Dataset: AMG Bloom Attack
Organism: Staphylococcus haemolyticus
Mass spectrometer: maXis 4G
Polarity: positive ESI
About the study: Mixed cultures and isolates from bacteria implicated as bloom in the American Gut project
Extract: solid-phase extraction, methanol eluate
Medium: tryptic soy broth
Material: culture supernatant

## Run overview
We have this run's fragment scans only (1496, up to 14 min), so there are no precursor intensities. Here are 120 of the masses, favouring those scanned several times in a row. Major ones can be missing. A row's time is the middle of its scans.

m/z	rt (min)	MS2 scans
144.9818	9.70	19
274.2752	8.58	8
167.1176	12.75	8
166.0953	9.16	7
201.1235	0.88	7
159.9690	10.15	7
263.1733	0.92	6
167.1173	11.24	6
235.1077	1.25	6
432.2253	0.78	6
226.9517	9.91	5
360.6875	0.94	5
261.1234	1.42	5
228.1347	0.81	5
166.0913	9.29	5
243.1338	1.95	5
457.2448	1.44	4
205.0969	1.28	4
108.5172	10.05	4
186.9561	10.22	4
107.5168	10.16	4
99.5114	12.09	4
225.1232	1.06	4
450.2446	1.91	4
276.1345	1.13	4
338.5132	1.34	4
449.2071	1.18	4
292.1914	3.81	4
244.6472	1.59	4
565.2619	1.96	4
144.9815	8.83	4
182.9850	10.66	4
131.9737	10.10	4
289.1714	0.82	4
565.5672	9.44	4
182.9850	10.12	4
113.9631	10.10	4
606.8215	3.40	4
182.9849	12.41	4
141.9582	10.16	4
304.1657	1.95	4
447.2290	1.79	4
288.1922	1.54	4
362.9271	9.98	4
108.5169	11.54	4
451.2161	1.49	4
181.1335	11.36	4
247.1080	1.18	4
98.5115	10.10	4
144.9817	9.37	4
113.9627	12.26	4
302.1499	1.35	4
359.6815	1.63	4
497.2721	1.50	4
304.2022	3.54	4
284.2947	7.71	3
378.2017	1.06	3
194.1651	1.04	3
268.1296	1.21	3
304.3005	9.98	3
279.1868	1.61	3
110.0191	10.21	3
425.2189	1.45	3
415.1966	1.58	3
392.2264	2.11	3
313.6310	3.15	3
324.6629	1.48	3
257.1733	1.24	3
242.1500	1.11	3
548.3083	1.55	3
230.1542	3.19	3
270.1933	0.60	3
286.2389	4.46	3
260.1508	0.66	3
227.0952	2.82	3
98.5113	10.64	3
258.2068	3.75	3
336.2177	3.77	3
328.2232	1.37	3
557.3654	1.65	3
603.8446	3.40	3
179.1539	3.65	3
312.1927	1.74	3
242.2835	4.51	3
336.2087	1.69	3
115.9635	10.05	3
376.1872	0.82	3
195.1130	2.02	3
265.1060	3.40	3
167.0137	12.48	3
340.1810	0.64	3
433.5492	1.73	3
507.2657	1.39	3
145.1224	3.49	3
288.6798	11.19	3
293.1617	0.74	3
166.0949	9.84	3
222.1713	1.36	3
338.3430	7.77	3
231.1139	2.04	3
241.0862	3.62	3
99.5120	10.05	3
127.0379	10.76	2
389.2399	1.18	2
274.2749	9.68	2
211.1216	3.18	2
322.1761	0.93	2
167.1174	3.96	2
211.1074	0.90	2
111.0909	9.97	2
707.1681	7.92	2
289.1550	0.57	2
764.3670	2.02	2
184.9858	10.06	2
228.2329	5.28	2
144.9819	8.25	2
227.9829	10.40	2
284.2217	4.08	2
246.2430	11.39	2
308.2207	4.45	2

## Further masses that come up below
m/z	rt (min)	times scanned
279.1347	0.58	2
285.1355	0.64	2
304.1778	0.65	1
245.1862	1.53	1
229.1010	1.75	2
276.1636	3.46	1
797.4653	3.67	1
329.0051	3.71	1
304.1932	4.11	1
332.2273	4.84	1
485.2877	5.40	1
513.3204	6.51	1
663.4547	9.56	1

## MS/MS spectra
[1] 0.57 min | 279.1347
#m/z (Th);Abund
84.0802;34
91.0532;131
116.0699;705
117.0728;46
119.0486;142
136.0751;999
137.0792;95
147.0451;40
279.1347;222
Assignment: Putatively tyrosyl-proline (C14H18N2O4, [M+H]+): NC(Cc1ccc(O)cc1)C(=O)N1CCCC1C(=O)O Stereochemistry is not determined. Class: Organic acids and derivatives > Carboxylic acids and derivatives.
Peaks:
  m/z 84.0802 C5H10N+
  m/z 91.0532 C7H7+ benzyl/tropylium
  m/z 116.0699 C5H10NO2+ (*N1CCCC1C(=O)O)
  m/z 119.0486 C8H7O+
  m/z 136.0751 C8H10NO+ tyrosine immonium
  m/z 147.0451 C9H7O2+
  m/z 279.1347 precursor

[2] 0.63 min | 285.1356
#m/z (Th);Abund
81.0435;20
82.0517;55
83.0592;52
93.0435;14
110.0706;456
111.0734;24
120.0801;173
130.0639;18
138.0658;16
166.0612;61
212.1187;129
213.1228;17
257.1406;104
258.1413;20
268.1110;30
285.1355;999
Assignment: [M+H]+ of C15H16N4O2; probably CYCLO(-HIS-PHE), O=C1NC(Cc2cnc[nH]2)C(=O)NC1Cc1ccccc1 or a near isomer. Likely class: Carboxylic acids and derivatives.
Peaks:
  m/z 81.0435 C4H5N2+
  m/z 83.0592 C4H7N2+
  m/z 110.0706 C5H8N3+
  m/z 120.0801 C8H10N+
  m/z 166.0612 C7H8N3O2+
  m/z 212.1187 C13H14N3+
  m/z 257.1406 C14H17N4O+
  m/z 285.1355 precursor

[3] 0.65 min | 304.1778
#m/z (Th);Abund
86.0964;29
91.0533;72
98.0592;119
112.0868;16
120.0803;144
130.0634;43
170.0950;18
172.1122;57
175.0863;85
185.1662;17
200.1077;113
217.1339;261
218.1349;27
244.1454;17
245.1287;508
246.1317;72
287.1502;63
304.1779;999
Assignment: [M+H]+ of C15H21N5O2; probably N=C(N)NCCCC1NC(=O)C(Cc2ccccc2)NC1=O or a near isomer. Likely class: Carboxylic acids and derivatives.
Peaks:
  m/z 86.0964 C5H12N+
  m/z 91.0533 C7H7+
  m/z 98.0592 C5H8NO+
  m/z 120.0803 C8H10N+
  m/z 130.0634 C9H8N+
  m/z 172.1122 C12H14N+
  m/z 175.0863 C10H11N2O+
  m/z 200.1077 C13H14NO+
  m/z 217.1339 C13H17N2O+
  m/z 245.1287 C14H17N2O2+
  m/z 287.1502 C15H19N4O2+
  m/z 304.1779 precursor

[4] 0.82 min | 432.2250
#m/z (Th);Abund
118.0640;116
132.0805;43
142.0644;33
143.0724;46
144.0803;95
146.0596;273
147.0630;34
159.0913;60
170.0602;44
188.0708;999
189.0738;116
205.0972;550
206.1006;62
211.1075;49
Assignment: Tentatively CC(C)CC(NC(=O)C(N)CC(N)=O)C(=O)NC(Cc1c[nH]c2ccccc12)C(=O)O or a related isomer (C21H29N5O5, [M+H]+). Likely class: Polypeptides.
Peaks:
  m/z 118.0640 C8H8N+
  m/z 132.0805 C9H10N+
  m/z 144.0803 C10H10N+
  m/z 146.0596 C9H8NO+
  m/z 159.0913 C10H11N2+
  m/z 170.0602 C11H8NO+
  m/z 188.0708 C11H10NO2+
  m/z 205.0972 C11H13N2O2+
  m/z 211.1075 C10H15N2O3+
Possible structures for C21H29N5O5 [M+H]+ (probability):
  23% CC(C)CC(NC(=O)C(N)CC(N)=O)C(=O)NC(Cc1c[nH]c2ccccc12)C(=O)O
  7% CCC(C)C(NC(=O)C(N)CC(N)=O)C(=O)NC(Cc1c[nH]c2ccccc12)C(=O)O
  70% none of these

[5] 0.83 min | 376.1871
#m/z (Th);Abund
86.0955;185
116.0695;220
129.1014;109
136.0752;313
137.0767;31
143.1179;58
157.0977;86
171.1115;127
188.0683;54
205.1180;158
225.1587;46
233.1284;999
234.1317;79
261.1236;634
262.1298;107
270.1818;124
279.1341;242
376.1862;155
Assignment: [M+H]+ of C19H25N3O5; probably Pro-Tyr-Pro, O=C(NC(Cc1ccc(O)cc1)C(=O)N1CCCC1C(=O)O)C1CCCN1 or a near isomer.
Peaks:
  m/z 86.0955 C5H12N+
  m/z 116.0695 C5H10NO2+
  m/z 129.1014 C6H13N2O+
  m/z 136.0752 C8H10NO+
  m/z 143.1179 C7H15N2O+
  m/z 157.0977 C7H13N2O2+
  m/z 171.1115 C8H15N2O2+
  m/z 205.1180 C8H17N2O4+
  m/z 225.1587 C12H21N2O2+
  m/z 233.1284 C13H17N2O2+
  m/z 261.1236 C14H17N2O3+
  m/z 279.1341 C14H19N2O4+
  m/z 376.1862 precursor

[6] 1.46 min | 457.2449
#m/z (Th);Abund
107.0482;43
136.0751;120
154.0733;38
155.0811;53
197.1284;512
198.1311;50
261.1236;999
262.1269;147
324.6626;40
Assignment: Tentatively Mabetailiamide, CC(C)C1NC(=O)C2CCCN2C(=O)C(Cc2ccc(O)cc2)NC(=O)C2CCCN2C1=O or a related isomer (C24H32N4O5, [M+H]+). Likely class: Carboxylic acids and derivatives.
Peaks:
  m/z 107.0482 C7H7O+
  m/z 136.0751 C8H10NO+
  m/z 155.0811 C7H11N2O2+
  m/z 197.1284 C10H17N2O2+
  m/z 261.1236 C14H17N2O3+

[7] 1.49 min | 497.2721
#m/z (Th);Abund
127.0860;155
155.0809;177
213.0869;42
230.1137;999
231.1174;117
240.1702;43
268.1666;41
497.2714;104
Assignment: Tentatively CCC(C)C(NC(=O)C1CCCN1C(=O)CN)C(=O)N1CCCC1C(=O)NC(CC(N)=O)C(=O)O or a related isomer (C22H36N6O7, [M+H]+). Likely class: Polypeptides.
Peaks:
  m/z 127.0860 C6H11N2O+
  m/z 155.0809 C7H11N2O2+
  m/z 230.1137 C9H16N3O4+
  m/z 240.1702 C12H22N3O2+
  m/z 497.2714 precursor

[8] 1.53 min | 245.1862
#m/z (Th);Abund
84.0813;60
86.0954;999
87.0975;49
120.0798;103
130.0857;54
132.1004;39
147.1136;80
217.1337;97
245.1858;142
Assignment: [M+H]+ of C12H24N2O3; probably H-Ile-Leu-OH, CCC(C)C(N)C(=O)NC(CC(C)C)C(=O)O or a near isomer. Likely class: Carboxylic acids and derivatives.
Peaks:
  m/z 84.0813 C5H10N+
  m/z 86.0954 C5H12N+
  m/z 120.0798 C8H10N+
  m/z 130.0857 C6H12NO2+
  m/z 147.1136 C6H15N2O2+
  m/z 245.1858 precursor

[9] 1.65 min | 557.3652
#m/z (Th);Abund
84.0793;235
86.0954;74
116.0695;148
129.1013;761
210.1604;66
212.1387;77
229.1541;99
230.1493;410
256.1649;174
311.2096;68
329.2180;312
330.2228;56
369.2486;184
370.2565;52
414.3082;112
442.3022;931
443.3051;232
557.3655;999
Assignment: Tentatively CCC(C)C(NC(=O)C(NC(=O)C(CCCCN)NC(=O)C(N)C(C)O)C(C)C)C(=O)N1CCCC1C(=O)O or a related isomer (C26H48N6O7, [M+H]+).
Peaks:
  m/z 84.0793 C5H10N+
  m/z 86.0954 C5H12N+
  m/z 116.0695 C5H10NO2+
  m/z 129.1013 C6H13N2O+
  m/z 210.1604 C11H20N3O+
  m/z 212.1387 C10H18N3O2+
  m/z 229.1541 C11H21N2O3+
  m/z 230.1493 C10H20N3O3+
  m/z 256.1649 C12H22N3O3+
  m/z 311.2096 C15H27N4O3+
  m/z 329.2180 C15H29N4O4+
  m/z 369.2486 C18H33N4O4+
  m/z 442.3022 C21H40N5O5+
  m/z 557.3655 precursor
Possible structures for C26H48N6O7 [M+H]+ (probability):
  16% CCC(C)C(NC(=O)C(NC(=O)C(CCCCN)NC(=O)C(N)C(C)O)C(C)C)C(=O)N1CCCC1C(=O)O
  84% none of these

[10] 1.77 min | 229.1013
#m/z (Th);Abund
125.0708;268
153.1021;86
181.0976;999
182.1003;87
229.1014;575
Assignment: Tentatively cyclo(methionylpropyl), CSCCC1NC(=O)C2CCCN2C1=O or a related isomer (C10H16N2O2S, [M+H]+).
Peaks:
  m/z 125.0708 C6H9N2O+
  m/z 153.1021 C8H13N2O+
  m/z 181.0976 C9H13N2O2+
  m/z 229.1014 precursor

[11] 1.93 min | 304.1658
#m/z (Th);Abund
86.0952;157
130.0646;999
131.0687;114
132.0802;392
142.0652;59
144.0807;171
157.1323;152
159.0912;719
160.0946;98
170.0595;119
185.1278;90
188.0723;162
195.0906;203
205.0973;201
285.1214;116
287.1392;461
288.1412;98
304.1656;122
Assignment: [M+H]+ of C16H21N3O3; probably Val-trp, CC(C)C(N)C(=O)NC(Cc1c[nH]c2ccccc12)C(=O)O or a near isomer. Likely class: Carboxylic acids and derivatives.
Peaks:
  m/z 86.0952 C5H12N+
  m/z 130.0646 C9H8N+
  m/z 132.0802 C9H10N+
  m/z 142.0652 C10H8N+
  m/z 144.0807 C10H10N+
  m/z 157.1323 C8H17N2O+
  m/z 159.0912 C10H11N2+
  m/z 170.0595 C11H8NO+
  m/z 185.1278 C9H17N2O2+
  m/z 195.0906 C13H11N2+
  m/z 205.0973 C11H13N2O2+
  m/z 287.1392 C16H19N2O3+
  m/z 304.1656 precursor
Possible structures for C16H21N3O3 [M+H]+ (probability):
  18% Val-trp, CC(C)C(N)C(=O)NC(Cc1c[nH]c2ccccc12)C(=O)O
  12% tryptophylvaline, CC(C)C(NC(=O)C(N)Cc1c[nH]c2ccccc12)C(=O)O
  3% 2-(2-aminopentanoylamino)-3-(1H-indol-3-yl)propanoic acid, CCCC(N)C(=O)NC(Cc1c[nH]c2ccccc12)C(=O)O
  67% none of these

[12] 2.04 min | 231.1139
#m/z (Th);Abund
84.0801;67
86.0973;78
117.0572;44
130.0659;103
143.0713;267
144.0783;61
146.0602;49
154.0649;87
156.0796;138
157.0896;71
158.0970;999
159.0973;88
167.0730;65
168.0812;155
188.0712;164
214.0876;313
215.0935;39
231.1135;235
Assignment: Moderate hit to Tetrahydroharman-3-carboxylic acid, c12ccccc1[nH]c1c2CC(C(=O)O)NC1C; C13H14N2O2 as [M+H]+. The formula is firmer than the structure. Belongs to Harmala alkaloids.
Peaks:
  m/z 130.0659 C9H8N+
  m/z 146.0602 C9H8NO+
  m/z 154.0649 C11H8N+
  m/z 156.0796 C11H10N+
  m/z 158.0970 C11H12N+
  m/z 168.0812 C12H10N+
  m/z 188.0712 C11H10NO2+
  m/z 214.0876 C13H12NO2+
  m/z 231.1135 precursor

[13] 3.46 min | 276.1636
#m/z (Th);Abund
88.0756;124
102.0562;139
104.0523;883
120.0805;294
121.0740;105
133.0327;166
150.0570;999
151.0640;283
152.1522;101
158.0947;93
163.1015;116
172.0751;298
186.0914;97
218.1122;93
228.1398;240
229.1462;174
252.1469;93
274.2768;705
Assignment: Likely Met-C8:0, CCCCCCCC(=O)NC(CCSC)C(=O)O (C13H25NO3S, [M+H]+).
Peaks:
  m/z 88.0756 C4H10NO+
  m/z 102.0562 C4H8NO2+
  m/z 104.0523 C4H10NS+
  m/z 120.0805 C8H10N+
  m/z 133.0327 C5H9O2S+ (*C(CCSC)C(=O)O)
  m/z 150.0570 C5H12NO2S+ (*NC(CCSC)C(=O)O)
  m/z 158.0947 C11H12N+
  m/z 228.1398 C12H22NOS+
Possible structures for C13H25NO3S [M+H]+ (probability):
  80% Met-C8:0, CCCCCCCC(=O)NC(CCSC)C(=O)O
  20% none of these

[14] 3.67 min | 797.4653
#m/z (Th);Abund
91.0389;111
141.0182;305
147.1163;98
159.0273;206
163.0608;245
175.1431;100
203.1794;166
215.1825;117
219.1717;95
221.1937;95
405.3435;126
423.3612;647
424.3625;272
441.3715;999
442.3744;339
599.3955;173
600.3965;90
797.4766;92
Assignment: Tentatively Soyasaponin III, CC1(C)CC(O)C2(C)CCC3(C)C(=CCC4C5(C)CCC(OC6OC(C(=O)O)C(O)C(O)C6OC6OC(CO)C(O)C(O)C6O)C(C)(CO)C5CCC43C)C2C1 or a related isomer (C42H68O14, [M+H]+). Likely class: Prenol lipids.
Peaks:
  m/z 91.0389 C3H7O3+
  m/z 141.0182 C6H5O4+
  m/z 147.1163 C11H15+
  m/z 159.0273 C6H7O5+
  m/z 163.0608 C6H11O5+
  m/z 203.1794 C15H23+
  m/z 219.1717 C15H23O+
  m/z 423.3612 C30H47O+
  m/z 441.3715 C30H49O2+

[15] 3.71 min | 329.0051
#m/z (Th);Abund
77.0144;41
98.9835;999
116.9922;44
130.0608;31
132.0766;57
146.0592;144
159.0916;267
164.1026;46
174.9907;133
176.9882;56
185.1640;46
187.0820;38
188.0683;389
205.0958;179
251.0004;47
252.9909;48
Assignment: Tentatively sultiame, NS(=O)(=O)c1ccc(N2CCCCS2(=O)=O)cc1 (C10H14N2O4S2, [M+K]+).
Peaks:
  m/z 77.0144 C4HN2+
  m/z 98.9835 C2H4KO2+
  m/z 116.9922 C2HN2O4+
  m/z 146.0592 C9H8NO+
  m/z 159.0916 C10H11N2+
  m/z 174.9907 C6H4KN2O2+
  m/z 176.9882 C6H6KN2S+
  m/z 252.9909 C9H10KO4S+
Possible structures for C10H14N2O4S2 [M+K]+ (probability):
  61% sultiame, NS(=O)(=O)c1ccc(N2CCCCS2(=O)=O)cc1
  39% none of these

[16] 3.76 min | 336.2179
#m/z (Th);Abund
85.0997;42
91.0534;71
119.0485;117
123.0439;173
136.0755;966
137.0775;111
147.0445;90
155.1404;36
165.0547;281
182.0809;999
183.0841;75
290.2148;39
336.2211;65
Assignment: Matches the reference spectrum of C10:0 N-Acyl Tyrosine. Formula C19H29NO4, ion [M+H]+, structure OC(=O)C(Cc1ccc(O)cc1)NC(=O)CCCCCCCCC.
Peaks:
  m/z 85.0997 C6H13+ (*CCCCCC)
  m/z 91.0534 C7H7+ benzyl/tropylium
  m/z 119.0485 C8H7O+
  m/z 123.0439 C7H7O2+
  m/z 136.0755 C8H10NO+ tyrosine immonium
  m/z 147.0445 C9H7O2+
  m/z 165.0547 C9H9O3+ (*C(Cc1ccc(O)cc1)C(=O)O)
  m/z 182.0809 C9H12NO3+ (*NC(Cc1ccc(O)cc1)C(=O)O)

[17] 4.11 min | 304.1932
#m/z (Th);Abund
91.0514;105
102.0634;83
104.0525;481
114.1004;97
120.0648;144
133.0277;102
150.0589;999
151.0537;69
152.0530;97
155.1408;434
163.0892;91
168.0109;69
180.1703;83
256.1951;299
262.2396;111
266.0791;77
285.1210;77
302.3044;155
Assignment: [M+H]+ of C15H29NO3S; probably 2-(decanoylamino)-4-methylsulfanylbutanoic acid, CCCCCCCCCC(=O)NC(CCSC)C(=O)O or a near isomer. Likely class: Carboxylic acids and derivatives.
Peaks:
  m/z 104.0525 C4H10NS+
  m/z 120.0648 C4H10NO3+
  m/z 150.0589 C5H12NO2S+
  m/z 152.0530 C8H10NS+
Possible structures for C15H29NO3S [M+H]+ (probability):
  43% 2-(decanoylamino)-4-methylsulfanylbutanoic acid, CCCCCCCCCC(=O)NC(CCSC)C(=O)O
  57% none of these

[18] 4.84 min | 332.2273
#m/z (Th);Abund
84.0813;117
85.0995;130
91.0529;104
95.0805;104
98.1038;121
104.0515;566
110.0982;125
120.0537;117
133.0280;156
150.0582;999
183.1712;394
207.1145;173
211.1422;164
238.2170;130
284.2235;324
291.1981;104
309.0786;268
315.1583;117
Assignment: Tentatively Met-C12:0, CCCCCCCCCCCC(=O)NC(CCSC)C(=O)O or a related isomer (C17H33NO3S, [M+H]+). Likely class: Carboxylic acids and derivatives.
Peaks:
  m/z 84.0813 C5H10N+
  m/z 85.0995 C6H13+
  m/z 91.0529 C7H7+
  m/z 104.0515 C4H10NS+
  m/z 150.0582 C5H12NO2S+
  m/z 238.2170 C15H28NO+
  m/z 284.2235 C16H30NO3+
  m/z 291.1981 C15H31O3S+

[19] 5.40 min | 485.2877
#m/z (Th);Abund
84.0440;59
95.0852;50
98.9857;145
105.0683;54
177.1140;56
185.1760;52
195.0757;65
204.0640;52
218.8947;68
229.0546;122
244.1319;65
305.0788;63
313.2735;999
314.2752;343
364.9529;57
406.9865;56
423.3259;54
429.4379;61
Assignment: Probably LPG 16:0, C22H45O9P, as [M+H]+.
Peaks:
  m/z 95.0852 C7H11+
  m/z 105.0683 C8H9+
  m/z 195.0757 C7H16O4P+
  m/z 313.2735 C19H37O3+

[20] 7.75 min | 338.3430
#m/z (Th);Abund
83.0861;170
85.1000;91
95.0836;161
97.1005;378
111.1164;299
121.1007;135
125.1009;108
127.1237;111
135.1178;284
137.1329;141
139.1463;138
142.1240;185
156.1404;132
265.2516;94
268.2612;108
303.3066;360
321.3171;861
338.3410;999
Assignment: Probably FA 22:1 amide, C22H43NO, as [M+H]+.
Peaks:
  m/z 83.0861 C6H11+
  m/z 85.1000 C6H13+
  m/z 97.1005 C7H13+
  m/z 111.1164 C8H15+
  m/z 121.1007 C9H13+
  m/z 135.1178 C10H15+
  m/z 137.1329 C10H17+
  m/z 139.1463 C10H19+
  m/z 265.2516 C18H33O+
  m/z 268.2612 C17H34NO+
  m/z 303.3066 C22H39+
  m/z 321.3171 C22H41O+
  m/z 338.3410 precursor

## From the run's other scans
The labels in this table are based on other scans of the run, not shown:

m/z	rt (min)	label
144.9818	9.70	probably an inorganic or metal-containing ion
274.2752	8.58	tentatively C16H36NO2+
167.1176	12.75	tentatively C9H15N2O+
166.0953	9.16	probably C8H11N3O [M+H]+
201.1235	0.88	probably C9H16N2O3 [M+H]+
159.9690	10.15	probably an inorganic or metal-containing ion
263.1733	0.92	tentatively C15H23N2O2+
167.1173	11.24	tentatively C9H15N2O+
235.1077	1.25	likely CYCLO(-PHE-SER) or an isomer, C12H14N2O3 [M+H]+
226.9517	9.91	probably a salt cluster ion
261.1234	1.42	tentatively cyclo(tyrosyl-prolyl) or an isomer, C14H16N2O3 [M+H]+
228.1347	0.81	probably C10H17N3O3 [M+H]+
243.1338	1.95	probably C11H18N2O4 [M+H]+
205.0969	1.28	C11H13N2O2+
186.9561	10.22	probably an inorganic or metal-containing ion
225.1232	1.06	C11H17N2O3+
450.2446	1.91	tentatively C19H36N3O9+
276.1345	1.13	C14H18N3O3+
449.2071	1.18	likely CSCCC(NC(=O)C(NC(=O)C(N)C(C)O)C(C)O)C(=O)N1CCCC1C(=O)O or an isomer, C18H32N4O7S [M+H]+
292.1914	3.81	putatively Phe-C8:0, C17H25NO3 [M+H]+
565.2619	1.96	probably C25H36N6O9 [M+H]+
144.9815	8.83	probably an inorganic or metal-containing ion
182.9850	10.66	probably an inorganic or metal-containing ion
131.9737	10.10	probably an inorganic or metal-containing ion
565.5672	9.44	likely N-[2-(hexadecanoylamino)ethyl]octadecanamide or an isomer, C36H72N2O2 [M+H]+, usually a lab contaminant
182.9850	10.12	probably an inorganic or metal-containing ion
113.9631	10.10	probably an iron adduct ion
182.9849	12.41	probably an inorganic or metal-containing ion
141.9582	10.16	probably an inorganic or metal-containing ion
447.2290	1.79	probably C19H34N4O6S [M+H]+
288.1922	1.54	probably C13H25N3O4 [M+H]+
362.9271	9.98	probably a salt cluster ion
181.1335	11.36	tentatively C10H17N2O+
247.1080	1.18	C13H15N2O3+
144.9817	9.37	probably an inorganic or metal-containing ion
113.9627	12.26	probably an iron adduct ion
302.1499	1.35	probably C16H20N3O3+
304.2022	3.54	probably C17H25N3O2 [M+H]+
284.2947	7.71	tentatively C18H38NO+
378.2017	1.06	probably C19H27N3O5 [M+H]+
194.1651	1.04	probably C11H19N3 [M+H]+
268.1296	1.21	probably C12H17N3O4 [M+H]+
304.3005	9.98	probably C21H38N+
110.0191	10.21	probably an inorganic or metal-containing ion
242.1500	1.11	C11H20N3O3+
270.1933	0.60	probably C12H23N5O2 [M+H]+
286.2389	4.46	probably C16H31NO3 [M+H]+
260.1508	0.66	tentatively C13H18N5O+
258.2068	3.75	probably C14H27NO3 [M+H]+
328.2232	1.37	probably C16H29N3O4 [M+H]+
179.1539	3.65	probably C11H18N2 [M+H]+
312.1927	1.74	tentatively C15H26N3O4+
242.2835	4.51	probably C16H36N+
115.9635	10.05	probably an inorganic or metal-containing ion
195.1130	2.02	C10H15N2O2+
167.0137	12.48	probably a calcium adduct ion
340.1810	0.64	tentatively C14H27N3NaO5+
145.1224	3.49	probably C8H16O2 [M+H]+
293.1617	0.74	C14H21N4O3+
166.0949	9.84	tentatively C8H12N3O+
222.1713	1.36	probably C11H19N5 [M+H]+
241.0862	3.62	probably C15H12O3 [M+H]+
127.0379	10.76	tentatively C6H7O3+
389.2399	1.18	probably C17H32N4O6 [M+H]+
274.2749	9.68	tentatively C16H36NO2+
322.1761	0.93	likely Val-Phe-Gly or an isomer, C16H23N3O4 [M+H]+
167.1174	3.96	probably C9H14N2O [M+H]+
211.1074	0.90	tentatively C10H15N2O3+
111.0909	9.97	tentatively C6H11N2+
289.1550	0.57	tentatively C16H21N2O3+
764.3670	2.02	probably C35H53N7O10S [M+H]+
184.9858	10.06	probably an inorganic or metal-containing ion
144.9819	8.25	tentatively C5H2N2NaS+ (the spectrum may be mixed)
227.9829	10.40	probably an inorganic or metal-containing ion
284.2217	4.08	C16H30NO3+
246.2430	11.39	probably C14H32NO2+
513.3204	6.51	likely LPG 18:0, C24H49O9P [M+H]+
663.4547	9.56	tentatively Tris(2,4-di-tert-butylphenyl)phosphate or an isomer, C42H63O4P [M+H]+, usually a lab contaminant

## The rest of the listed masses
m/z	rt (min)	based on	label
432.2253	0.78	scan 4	tentatively CC(C)CC(NC(=O)C(N)CC(N)=O)C(=O)NC(Cc1c[nH]c2ccccc12)C(=O)O or an isomer, C21H29N5O5 [M+H]+
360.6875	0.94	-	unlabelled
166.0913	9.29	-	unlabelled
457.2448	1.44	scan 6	tentatively Mabetailiamide or an isomer, C24H32N4O5 [M+H]+
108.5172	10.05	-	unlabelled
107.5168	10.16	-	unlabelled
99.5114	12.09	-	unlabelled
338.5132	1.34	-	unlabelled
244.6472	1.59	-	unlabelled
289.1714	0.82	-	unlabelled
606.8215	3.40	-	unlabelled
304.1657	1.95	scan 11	likely Val-trp or an isomer, C16H21N3O3 [M+H]+
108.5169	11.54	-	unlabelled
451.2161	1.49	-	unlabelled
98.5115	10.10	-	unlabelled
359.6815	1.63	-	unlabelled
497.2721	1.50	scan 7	tentatively CCC(C)C(NC(=O)C1CCCN1C(=O)CN)C(=O)N1CCCC1C(=O)NC(CC(N)=O)C(=O)O or an isomer, C22H36N6O7 [M+H]+
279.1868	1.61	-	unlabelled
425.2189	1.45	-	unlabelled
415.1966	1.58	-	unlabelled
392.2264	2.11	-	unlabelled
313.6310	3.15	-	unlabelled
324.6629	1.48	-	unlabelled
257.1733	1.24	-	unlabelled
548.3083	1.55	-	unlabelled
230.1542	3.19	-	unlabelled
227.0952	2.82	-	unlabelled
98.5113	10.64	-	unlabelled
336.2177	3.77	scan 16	putatively C10:0 N-Acyl Tyrosine, C19H29NO4 [M+H]+
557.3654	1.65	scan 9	tentatively CCC(C)C(NC(=O)C(NC(=O)C(CCCCN)NC(=O)C(N)C(C)O)C(C)C)C(=O)N1CCCC1C(=O)O or an isomer, C26H48N6O7 [M+H]+
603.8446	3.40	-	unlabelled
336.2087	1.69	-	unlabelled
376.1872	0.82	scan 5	likely Pro-Tyr-Pro or an isomer, C19H25N3O5 [M+H]+
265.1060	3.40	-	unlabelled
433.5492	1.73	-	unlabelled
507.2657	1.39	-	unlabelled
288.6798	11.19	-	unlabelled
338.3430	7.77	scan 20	likely FA 22:1 amide, C22H43NO [M+H]+, usually a lab contaminant
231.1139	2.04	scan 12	tentatively Tetrahydroharman-3-carboxylic acid or an isomer, C13H14N2O2 [M+H]+
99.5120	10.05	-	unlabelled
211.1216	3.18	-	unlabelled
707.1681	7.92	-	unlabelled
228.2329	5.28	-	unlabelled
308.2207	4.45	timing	probably [M+Na]+ of the molecule that gives 286.2389 (C16H31NO3)
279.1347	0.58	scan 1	putatively tyrosyl-proline, C14H18N2O4 [M+H]+
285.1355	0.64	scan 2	likely CYCLO(-HIS-PHE) or an isomer, C15H16N4O2 [M+H]+
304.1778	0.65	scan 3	likely N=C(N)NCCCC1NC(=O)C(Cc2ccccc2)NC1=O or an isomer, C15H21N5O2 [M+H]+
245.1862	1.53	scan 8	likely H-Ile-Leu-OH or an isomer, C12H24N2O3 [M+H]+
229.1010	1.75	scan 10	tentatively cyclo(methionylpropyl) or an isomer, C10H16N2O2S [M+H]+
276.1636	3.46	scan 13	likely Met-C8:0, C13H25NO3S [M+H]+
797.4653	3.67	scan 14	tentatively Soyasaponin III or an isomer, C42H68O14 [M+H]+
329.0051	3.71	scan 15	tentatively sultiame, C10H14N2O4S2 [M+K]+
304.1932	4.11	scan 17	likely 2-(decanoylamino)-4-methylsulfanylbutanoic acid or an isomer, C15H29NO3S [M+H]+
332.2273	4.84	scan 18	tentatively Met-C12:0 or an isomer, C17H33NO3S [M+H]+
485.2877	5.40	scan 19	likely LPG 16:0, C22H45O9P [M+H]+

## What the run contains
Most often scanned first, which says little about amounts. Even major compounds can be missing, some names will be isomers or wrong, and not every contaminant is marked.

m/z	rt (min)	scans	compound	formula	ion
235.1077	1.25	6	likely CYCLO(-PHE-SER) or an isomer	C12H14N2O3	[M+H]+
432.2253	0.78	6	tentatively CC(C)CC(NC(=O)C(N)CC(N)=O)C(=O)NC(Cc1c[nH]c2ccccc12)C(=O)O or an isomer	C21H29N5O5	[M+H]+
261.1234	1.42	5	tentatively cyclo(tyrosyl-prolyl) or an isomer	C14H16N2O3	[M+H]+
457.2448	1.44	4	tentatively Mabetailiamide or an isomer	C24H32N4O5	[M+H]+
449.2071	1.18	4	likely CSCCC(NC(=O)C(NC(=O)C(N)C(C)O)C(C)O)C(=O)N1CCCC1C(=O)O or an isomer	C18H32N4O7S	[M+H]+
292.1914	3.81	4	putatively Phe-C8:0	C17H25NO3	[M+H]+
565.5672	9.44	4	likely N-[2-(hexadecanoylamino)ethyl]octadecanamide or an isomer, usually a lab contaminant	C36H72N2O2	[M+H]+
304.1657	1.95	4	likely Val-trp or an isomer	C16H21N3O3	[M+H]+
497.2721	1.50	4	tentatively CCC(C)C(NC(=O)C1CCCN1C(=O)CN)C(=O)N1CCCC1C(=O)NC(CC(N)=O)C(=O)O or an isomer	C22H36N6O7	[M+H]+
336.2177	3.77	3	putatively C10:0 N-Acyl Tyrosine	C19H29NO4	[M+H]+
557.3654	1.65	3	tentatively CCC(C)C(NC(=O)C(NC(=O)C(CCCCN)NC(=O)C(N)C(C)O)C(C)C)C(=O)N1CCCC1C(=O)O or an isomer	C26H48N6O7	[M+H]+
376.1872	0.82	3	likely Pro-Tyr-Pro or an isomer	C19H25N3O5	[M+H]+
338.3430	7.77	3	likely FA 22:1 amide, usually a lab contaminant	C22H43NO	[M+H]+
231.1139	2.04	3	tentatively Tetrahydroharman-3-carboxylic acid or an isomer	C13H14N2O2	[M+H]+
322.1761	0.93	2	likely Val-Phe-Gly or an isomer	C16H23N3O4	[M+H]+
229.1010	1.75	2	tentatively cyclo(methionylpropyl) or an isomer	C10H16N2O2S	[M+H]+
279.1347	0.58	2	putatively tyrosyl-proline	C14H18N2O4	[M+H]+
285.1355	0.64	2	likely CYCLO(-HIS-PHE) or an isomer	C15H16N4O2	[M+H]+
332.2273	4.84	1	tentatively Met-C12:0 or an isomer	C17H33NO3S	[M+H]+
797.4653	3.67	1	tentatively Soyasaponin III or an isomer	C42H68O14	[M+H]+
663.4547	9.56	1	tentatively Tris(2,4-di-tert-butylphenyl)phosphate or an isomer, usually a lab contaminant	C42H63O4P	[M+H]+
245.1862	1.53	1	likely H-Ile-Leu-OH or an isomer	C12H24N2O3	[M+H]+
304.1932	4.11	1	likely 2-(decanoylamino)-4-methylsulfanylbutanoic acid or an isomer	C15H29NO3S	[M+H]+
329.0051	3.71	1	tentatively sultiame	C10H14N2O4S2	[M+K]+
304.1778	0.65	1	likely N=C(N)NCCCC1NC(=O)C(Cc2ccccc2)NC1=O or an isomer	C15H21N5O2	[M+H]+
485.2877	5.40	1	likely LPG 16:0	C22H45O9P	[M+H]+
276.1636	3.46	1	likely Met-C8:0	C13H25NO3S	[M+H]+
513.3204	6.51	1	likely LPG 18:0	C24H49O9P	[M+H]+